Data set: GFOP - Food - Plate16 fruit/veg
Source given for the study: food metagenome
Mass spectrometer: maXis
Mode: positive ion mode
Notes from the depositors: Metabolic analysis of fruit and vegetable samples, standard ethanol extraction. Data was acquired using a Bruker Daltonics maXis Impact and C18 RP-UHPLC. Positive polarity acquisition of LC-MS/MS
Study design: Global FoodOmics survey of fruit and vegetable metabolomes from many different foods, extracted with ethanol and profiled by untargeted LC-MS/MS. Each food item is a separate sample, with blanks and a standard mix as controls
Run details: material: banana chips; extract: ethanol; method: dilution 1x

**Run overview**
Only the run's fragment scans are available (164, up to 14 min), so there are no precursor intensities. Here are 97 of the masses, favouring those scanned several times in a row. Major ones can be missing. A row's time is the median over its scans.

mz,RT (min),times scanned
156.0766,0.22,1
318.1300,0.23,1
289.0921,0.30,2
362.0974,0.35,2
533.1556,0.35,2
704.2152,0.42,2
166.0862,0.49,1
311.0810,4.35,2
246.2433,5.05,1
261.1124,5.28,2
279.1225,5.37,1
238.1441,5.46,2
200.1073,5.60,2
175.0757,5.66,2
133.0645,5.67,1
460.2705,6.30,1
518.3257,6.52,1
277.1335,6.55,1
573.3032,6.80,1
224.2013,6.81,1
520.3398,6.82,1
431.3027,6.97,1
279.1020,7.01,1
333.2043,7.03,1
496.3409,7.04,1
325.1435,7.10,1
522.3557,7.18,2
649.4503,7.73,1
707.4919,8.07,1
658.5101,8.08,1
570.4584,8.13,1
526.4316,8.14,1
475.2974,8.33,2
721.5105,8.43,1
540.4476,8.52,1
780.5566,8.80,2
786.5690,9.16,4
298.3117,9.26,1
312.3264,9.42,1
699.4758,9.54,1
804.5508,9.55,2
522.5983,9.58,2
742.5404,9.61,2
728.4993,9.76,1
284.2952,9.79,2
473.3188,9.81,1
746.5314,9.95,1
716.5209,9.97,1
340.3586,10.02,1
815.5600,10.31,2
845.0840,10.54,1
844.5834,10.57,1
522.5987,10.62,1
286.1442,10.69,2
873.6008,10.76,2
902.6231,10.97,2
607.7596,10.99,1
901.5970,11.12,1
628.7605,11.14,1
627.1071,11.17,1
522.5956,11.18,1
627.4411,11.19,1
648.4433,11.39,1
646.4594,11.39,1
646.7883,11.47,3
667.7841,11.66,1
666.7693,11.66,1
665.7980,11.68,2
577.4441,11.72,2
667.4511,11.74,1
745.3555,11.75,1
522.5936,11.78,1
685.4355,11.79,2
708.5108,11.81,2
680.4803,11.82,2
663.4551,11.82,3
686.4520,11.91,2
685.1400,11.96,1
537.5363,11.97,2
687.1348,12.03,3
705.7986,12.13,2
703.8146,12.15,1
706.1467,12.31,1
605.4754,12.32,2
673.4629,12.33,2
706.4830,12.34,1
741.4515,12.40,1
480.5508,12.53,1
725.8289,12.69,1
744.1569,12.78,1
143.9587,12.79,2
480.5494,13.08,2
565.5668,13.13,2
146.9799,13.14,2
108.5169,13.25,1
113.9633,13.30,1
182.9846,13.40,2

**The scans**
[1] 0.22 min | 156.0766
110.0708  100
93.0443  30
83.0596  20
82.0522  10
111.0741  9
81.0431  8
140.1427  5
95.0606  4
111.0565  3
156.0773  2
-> Putatively histidine (C6H9N3O2, [M+H]+): NC(Cc1cnc[nH]1)C(=O)O.
Annotated peaks: 156.0773 C6H10N3O2+ (precursor); 110.0708 C5H8N3+ histidine immonium; 95.0606 C5H7N2+; 93.0443 C5H5N2+; 83.0596 C4H7N2+

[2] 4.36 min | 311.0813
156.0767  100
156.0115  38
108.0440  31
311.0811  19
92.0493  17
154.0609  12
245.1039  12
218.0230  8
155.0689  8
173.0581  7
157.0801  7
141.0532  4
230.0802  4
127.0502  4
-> [M+H]+ of C12H14N4O4S, probably Sulfadimethoxine, COc1cc(NS(=O)(=O)c2ccc(N)cc2)nc(OC)n1.
Annotated peaks: 311.0811 C12H15N4O4S+ (precursor); 218.0230 C6H8N3O4S+; 156.0767 C6H10N3O2+; 156.0115 C6H6NO2S+; 154.0609 C6H8N3O2+; 108.0440 C6H6NO+; 92.0493 C6H6N+
Candidates for C12H14N4O4S [M+H]+, with the chance of each: Sulfadimethoxine, COc1cc(NS(=O)(=O)c2ccc(N)cc2)nc(OC)n1 0.79; sulphamoprine, COc1cc(OC)nc(NS(=O)(=O)c2ccc(N)cc2)n1 0.09; Sulfadoxine, COc1ncnc(NS(=O)(=O)c2ccc(N)cc2)c1OC 0.05; something else 0.07

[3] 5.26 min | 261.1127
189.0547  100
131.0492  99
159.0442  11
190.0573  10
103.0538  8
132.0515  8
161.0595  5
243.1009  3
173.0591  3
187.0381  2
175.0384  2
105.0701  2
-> Likely formula C15H16O4 ([M+H]+, ion C15H17O4+). Class: Coumarins and derivatives.
Annotated peaks: 189.0547 C11H9O3+; 161.0595 C10H9O2+; 159.0442 C10H7O2+; 131.0492 C9H7O+; 103.0538 C8H7+
Candidates, with the chance of each: Meranzin, COc1ccc2ccc(=O)oc2c1CC(O)C(C)(C)O as [M+H-H2O]+ 0.13; Isomeranzin, COc1ccc2ccc(=O)oc2c1CC(=O)C(C)C as [M+H]+ 0.09; Meranzin, COc1ccc2ccc(=O)oc2c1CC1OC1(C)C as [M+H]+ 0.08; something else 0.70

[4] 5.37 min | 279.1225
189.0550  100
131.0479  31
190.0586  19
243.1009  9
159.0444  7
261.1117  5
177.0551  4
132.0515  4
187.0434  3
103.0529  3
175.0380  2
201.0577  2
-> [M+H]+ of Meranzin (C15H18O5); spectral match. c12oc(=O)ccc1ccc(OC)c2CC(O)C(C)(C)O Isomers are not excluded.
Annotated peaks: 243.1009 C15H15O3+; 189.0550 C11H9O3+; 177.0551 C10H9O3+; 175.0380 C10H7O3+; 159.0444 C10H7O2+; 131.0479 C9H7O+

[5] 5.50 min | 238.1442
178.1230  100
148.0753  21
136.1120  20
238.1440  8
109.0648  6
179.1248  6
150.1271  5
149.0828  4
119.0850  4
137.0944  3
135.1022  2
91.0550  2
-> Likely formula C13H19NO3 ([M+H]+, ion C13H20NO3+).
Annotated peaks: 238.1440 C13H20NO3+ (precursor); 178.1230 C11H16NO+; 150.1271 C10H16N+; 148.0753 C9H10NO+; 136.1120 C9H14N+; 119.0850 C9H11+; 109.0648 C7H9O+

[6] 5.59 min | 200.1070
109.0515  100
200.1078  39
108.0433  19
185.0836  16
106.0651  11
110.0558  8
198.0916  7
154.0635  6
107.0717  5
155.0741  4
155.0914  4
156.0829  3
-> Likely formula C13H13NO ([M+H]+, ion C13H14NO+).
Annotated peaks: 200.1078 C13H14NO+ (precursor); 185.0836 C12H11NO+•; 109.0515 C6H7NO+•; 108.0433 C6H6NO+; 106.0651 C7H8N+

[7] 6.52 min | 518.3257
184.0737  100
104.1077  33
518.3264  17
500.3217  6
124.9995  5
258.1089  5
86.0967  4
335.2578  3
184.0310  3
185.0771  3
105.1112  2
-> Lipid: LPC 18:3 (C26H48NO7P, [M+H]+).
Annotated peaks: 518.3264 C26H49NO7P+ (precursor); 258.1089 C8H21NO6P+; 184.0737 C5H15NO4P+; 124.9995 C2H6O4P+; 104.1077 C5H14NO+; 86.0967 C5H12N+

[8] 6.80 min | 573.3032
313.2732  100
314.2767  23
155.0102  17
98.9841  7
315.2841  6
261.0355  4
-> Probably LPI 16:0, C25H49O12P, as [M+H]+.
Annotated peaks: 313.2732 C19H37O3+; 155.0102 C3H8O5P+; 98.9841 H4O4P+

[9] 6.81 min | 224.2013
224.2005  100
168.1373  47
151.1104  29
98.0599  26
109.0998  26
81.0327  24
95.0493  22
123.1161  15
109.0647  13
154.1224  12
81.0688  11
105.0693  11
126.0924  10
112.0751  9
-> Probably FA 10:2 amide of isobutylamine, C14H25NO, as [M+H]+.
Annotated peaks: 224.2005 C14H26NO+ (precursor); 168.1373 C10H18NO+; 154.1224 C9H16NO+; 123.1161 C9H15+; 112.0751 C6H10NO+; 109.0647 C7H9O+; 105.0693 C8H9+; 98.0599 C5H8NO+; 95.0493 C6H7O+; 81.0688 C6H9+; 81.0327 C5H5O+

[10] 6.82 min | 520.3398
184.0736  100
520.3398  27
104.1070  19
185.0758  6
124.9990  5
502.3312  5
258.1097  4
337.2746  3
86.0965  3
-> Fragments are those of a lysophosphatidylcholine. Mass fits LPC 18:2, C26H50NO7P, as [M+H]+.
Annotated peaks: 520.3398 C26H51NO7P+ (precursor); 258.1097 C8H21NO6P+; 184.0736 C5H15NO4P+; 124.9990 C2H6O4P+; 104.1070 C5H14NO+

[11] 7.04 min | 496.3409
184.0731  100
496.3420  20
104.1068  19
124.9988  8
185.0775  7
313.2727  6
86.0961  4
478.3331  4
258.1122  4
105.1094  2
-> lysophosphatidylcholine; LPC 16:0; C24H50NO7P; [M+H]+.
Annotated peaks: 496.3420 C24H51NO7P+ (precursor); 313.2727 C19H37O3+; 184.0731 C5H15NO4P+; 124.9988 C2H6O4P+; 104.1068 C5H14NO+; 86.0961 C5H12N+

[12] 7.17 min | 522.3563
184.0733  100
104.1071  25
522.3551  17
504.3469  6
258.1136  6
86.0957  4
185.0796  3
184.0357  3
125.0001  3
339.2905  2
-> Level 3: LPC 18:1 | C26H52NO7P | [M+H]+. Double-bond position and branching are not determined.
Annotated peaks: 522.3551 C26H53NO7P+ (precursor); 184.0733 C5H15NO4P+; 104.1071 C5H14NO+

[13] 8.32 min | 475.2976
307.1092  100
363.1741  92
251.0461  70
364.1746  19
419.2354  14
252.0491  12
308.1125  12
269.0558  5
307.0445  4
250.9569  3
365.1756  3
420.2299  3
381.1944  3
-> Likely formula C28H43O4P ([M+H]+, ion C28H44O4P+).
Annotated peaks: 419.2354 C24H36O4P+; 307.1092 C16H20O4P+; 251.0461 C12H12O4P+

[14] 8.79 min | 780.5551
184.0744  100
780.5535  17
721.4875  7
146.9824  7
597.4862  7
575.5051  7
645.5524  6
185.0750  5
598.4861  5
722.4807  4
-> Likely formula C44H78NO8P ([M+H]+, ion C44H79NO8P+). This scan alone may not settle the call.
Candidates for C44H78NO8P [M+H]+, with the chance of each: PE-NMe(18:2(9Z,12Z)/20:3(5Z,8Z,11Z)), CCCCCC=CCC=CCCCCCCCC(=O)OCC(COP(=O)(O)OCCNC)OC(=O)CCCC=CCC=CCC=CCCCCCCCC 0.18; PE-NMe(20:3(8Z,11Z,14Z)/18:2(9Z,12Z)), CCCCCC=CCC=CCC=CCCCCCCC(=O)OCC(COP(=O)(O)OCCNC)OC(=O)CCCCCCCC=CCC=CCCCCC 0.13; something else 0.69

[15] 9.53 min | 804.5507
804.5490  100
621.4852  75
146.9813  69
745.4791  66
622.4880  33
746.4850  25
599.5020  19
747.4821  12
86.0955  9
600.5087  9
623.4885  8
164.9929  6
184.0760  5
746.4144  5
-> A weak lead: PC 36:4, C44H80NO8P, [M+Na]+.
Annotated peaks: 804.5490 C44H80NNaO8P+ (precursor); 745.4791 C41H71NaO8P+; 184.0760 C12H10NO+; 164.9929 C2H7NaO5P+; 146.9813 C2H5NaO4P+; 86.0955 C5H12N+

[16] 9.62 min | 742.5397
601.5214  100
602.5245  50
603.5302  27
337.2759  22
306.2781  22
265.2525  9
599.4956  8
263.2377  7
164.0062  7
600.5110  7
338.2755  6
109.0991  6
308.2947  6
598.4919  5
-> Lipid: PE 36:3 (C41H76NO8P, [M+H]+).
Annotated peaks: 600.5110 C35H71NO4P+; 337.2759 C24H35N+•; 308.2947 C20H38NO+; 306.2781 C20H36NO+; 265.2525 C18H33O+

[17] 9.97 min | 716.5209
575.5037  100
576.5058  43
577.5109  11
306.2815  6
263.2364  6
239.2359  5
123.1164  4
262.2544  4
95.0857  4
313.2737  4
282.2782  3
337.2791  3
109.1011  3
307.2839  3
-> Lipid: PE 34:2 (C39H74NO8P, [M+H]+).
Annotated peaks: 575.5037 C37H67O4+; 263.2364 C18H31O+; 239.2359 C16H31O+; 123.1164 C9H15+

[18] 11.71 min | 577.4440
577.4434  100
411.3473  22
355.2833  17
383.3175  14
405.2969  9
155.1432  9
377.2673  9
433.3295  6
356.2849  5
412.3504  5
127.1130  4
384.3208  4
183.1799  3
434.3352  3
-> Likely formula C33H62O6 ([M+Na]+, ion C33H62NaO6+). Class: Glycerolipids.
Annotated peaks: 577.4434 C33H62NaO6+ (precursor); 433.3295 C25H46NaO4+; 411.3473 C25H47O4+; 405.2969 C23H42NaO4+; 355.2833 C21H39O4+; 155.1432 C10H19O+

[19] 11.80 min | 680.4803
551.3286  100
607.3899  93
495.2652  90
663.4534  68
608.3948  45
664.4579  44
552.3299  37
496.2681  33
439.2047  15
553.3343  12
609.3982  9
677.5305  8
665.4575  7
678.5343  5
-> [M+NH4]+ of C42H63O4P, probably Tris(2,4-di-tert-butylphenyl)phosphate, CC(C)(C)c1ccc(OP(=O)(Oc2ccc(C(C)(C)C)cc2C(C)(C)C)Oc2ccc(C(C)(C)C)cc2C(C)(C)C)c(C(C)(C)C)c1.
Annotated peaks: 664.4579 C42H65O4P+•; 663.4534 C42H64O4P+; 607.3899 C38H56O4P+; 551.3286 C34H48O4P+; 495.2652 C30H40O4P+
Candidates for C42H63O4P [M+NH4]+, with the chance of each: Tris(2,4-di-tert-butylphenyl)phosphate, CC(C)(C)c1ccc(OP(=O)(Oc2ccc(C(C)(C)C)cc2C(C)(C)C)Oc2ccc(C(C)(C)C)cc2C(C)(C)C)c(C(C)(C)C)c1 0.80; something else 0.20

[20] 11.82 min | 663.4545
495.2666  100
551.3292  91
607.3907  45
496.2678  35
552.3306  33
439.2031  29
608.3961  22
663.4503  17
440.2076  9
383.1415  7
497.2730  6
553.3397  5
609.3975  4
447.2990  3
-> Appears at about the same time as scan 19, and together they fit one molecule, C42H63O4P, as [M+NH4]+ there and [M+H]+ here. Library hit: Tris(2,4-di-tert-butylphenyl)phosphate; C42H63O4P; [M+H]+; CC(C)(C)c1ccc(OP(=O)(Oc2ccc(C(C)(C)C)cc2C(C)(C)C)Oc2ccc(C(C)(C)C)cc2C(C)(C)C)c(C(C)(C)C)c1.
Annotated peaks: 663.4503 C42H64O4P+ (precursor); 607.3907 C38H56O4P+; 551.3292 C34H48O4P+; 495.2666 C30H40O4P+; 439.2031 C26H32O4P+; 383.1415 C22H24O4P+

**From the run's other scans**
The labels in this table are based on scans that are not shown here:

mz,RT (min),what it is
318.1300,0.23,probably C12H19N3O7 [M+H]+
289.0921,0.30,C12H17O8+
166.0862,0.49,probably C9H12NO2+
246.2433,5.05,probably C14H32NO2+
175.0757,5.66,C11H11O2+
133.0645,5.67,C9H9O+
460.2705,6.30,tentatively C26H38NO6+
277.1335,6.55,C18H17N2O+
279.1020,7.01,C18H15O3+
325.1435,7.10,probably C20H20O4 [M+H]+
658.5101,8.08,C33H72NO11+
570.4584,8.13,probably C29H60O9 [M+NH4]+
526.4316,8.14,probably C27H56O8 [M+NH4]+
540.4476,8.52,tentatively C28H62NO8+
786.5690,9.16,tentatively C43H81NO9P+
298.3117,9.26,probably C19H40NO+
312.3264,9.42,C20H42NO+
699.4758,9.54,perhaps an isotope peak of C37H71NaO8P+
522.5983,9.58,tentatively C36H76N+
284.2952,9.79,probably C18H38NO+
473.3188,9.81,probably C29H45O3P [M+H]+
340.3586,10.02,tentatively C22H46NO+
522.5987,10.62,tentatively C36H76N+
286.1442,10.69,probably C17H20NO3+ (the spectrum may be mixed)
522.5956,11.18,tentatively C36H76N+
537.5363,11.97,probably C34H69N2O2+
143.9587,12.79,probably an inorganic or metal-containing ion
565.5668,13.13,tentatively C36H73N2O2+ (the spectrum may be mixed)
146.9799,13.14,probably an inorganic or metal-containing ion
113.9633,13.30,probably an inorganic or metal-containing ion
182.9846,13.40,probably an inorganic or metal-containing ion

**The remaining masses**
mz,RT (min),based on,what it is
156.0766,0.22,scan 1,"putatively histidine, C6H9N3O2 [M+H]+"
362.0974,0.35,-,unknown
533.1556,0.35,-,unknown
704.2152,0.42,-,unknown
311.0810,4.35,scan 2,"likely Sulfadimethoxine, C12H14N4O4S [M+H]+, often an added standard"
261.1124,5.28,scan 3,probably C15H16O4 [M+H]+
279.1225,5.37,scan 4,"putatively Meranzin, C15H18O5 [M+H]+"
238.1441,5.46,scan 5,probably C13H19NO3 [M+H]+
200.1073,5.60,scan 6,probably C13H13NO [M+H]+
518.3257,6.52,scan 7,"LPC 18:3, C26H48NO7P [M+H]+"
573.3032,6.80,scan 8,"likely LPI 16:0, C25H49O12P [M+H]+"
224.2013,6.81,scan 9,"likely FA 10:2 amide of isobutylamine, C14H25NO [M+H]+"
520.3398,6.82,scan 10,"LPC 18:2, C26H50NO7P [M+H]+"
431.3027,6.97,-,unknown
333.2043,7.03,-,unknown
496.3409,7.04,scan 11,"LPC 16:0, C24H50NO7P [M+H]+"
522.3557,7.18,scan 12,"LPC 18:1, C26H52NO7P [M+H]+"
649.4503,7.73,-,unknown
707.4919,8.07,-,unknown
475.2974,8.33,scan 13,probably C28H43O4P [M+H]+
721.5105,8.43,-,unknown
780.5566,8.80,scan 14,probably C44H78NO8P [M+H]+
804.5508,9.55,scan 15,"tentatively PC 36:4, C44H80NO8P [M+Na]+"
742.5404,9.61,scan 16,"PE 36:3, C41H76NO8P [M+H]+"
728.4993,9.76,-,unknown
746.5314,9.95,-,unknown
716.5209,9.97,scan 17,"PE 34:2, C39H74NO8P [M+H]+"
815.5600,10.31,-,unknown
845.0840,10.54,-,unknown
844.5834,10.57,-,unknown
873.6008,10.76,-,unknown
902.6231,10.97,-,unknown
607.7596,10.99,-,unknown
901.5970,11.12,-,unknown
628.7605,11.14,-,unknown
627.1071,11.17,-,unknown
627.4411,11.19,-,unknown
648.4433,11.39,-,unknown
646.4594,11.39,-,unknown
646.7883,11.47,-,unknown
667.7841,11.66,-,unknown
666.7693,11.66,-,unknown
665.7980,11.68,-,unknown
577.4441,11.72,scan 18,probably C33H62O6 [M+Na]+
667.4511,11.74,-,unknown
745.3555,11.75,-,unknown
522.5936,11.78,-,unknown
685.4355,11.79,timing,"probably [M+Na]+ of the molecule that gives 663.4551 (putatively Tris(2,4-di-tert-butylphenyl)phosphate), usually a lab contaminant"
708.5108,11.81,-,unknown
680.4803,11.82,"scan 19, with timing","probably [M+NH4]+ of the molecule that gives 663.4551 (putatively Tris(2,4-di-tert-butylphenyl)phosphate), usually a lab contaminant"
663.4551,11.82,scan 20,"putatively Tris(2,4-di-tert-butylphenyl)phosphate, C42H63O4P [M+H]+, usually a lab contaminant"
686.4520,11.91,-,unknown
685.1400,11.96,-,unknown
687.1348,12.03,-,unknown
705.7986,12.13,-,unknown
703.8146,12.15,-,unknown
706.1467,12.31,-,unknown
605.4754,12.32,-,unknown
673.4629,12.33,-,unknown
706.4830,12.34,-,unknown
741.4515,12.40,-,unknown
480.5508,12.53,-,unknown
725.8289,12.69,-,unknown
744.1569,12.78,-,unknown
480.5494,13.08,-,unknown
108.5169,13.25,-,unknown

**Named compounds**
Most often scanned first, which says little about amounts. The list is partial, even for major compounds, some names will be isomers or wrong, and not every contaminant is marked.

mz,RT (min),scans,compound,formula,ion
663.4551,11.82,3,"putatively Tris(2,4-di-tert-butylphenyl)phosphate, usually a lab contaminant",C42H63O4P,[M+H]+
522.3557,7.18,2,LPC 18:1,C26H52NO7P,[M+H]+
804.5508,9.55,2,tentatively PC 36:4,C44H80NO8P,[M+Na]+
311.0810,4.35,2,"likely Sulfadimethoxine, often an added standard",C12H14N4O4S,[M+H]+
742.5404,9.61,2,PE 36:3,C41H76NO8P,[M+H]+
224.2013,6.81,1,likely FA 10:2 amide of isobutylamine,C14H25NO,[M+H]+
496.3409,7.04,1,LPC 16:0,C24H50NO7P,[M+H]+
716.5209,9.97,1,PE 34:2,C39H74NO8P,[M+H]+
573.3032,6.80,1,likely LPI 16:0,C25H49O12P,[M+H]+
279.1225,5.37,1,putatively Meranzin,C15H18O5,[M+H]+
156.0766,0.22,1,putatively histidine,C6H9N3O2,[M+H]+
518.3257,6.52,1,LPC 18:3,C26H48NO7P,[M+H]+
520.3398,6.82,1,LPC 18:2,C26H50NO7P,[M+H]+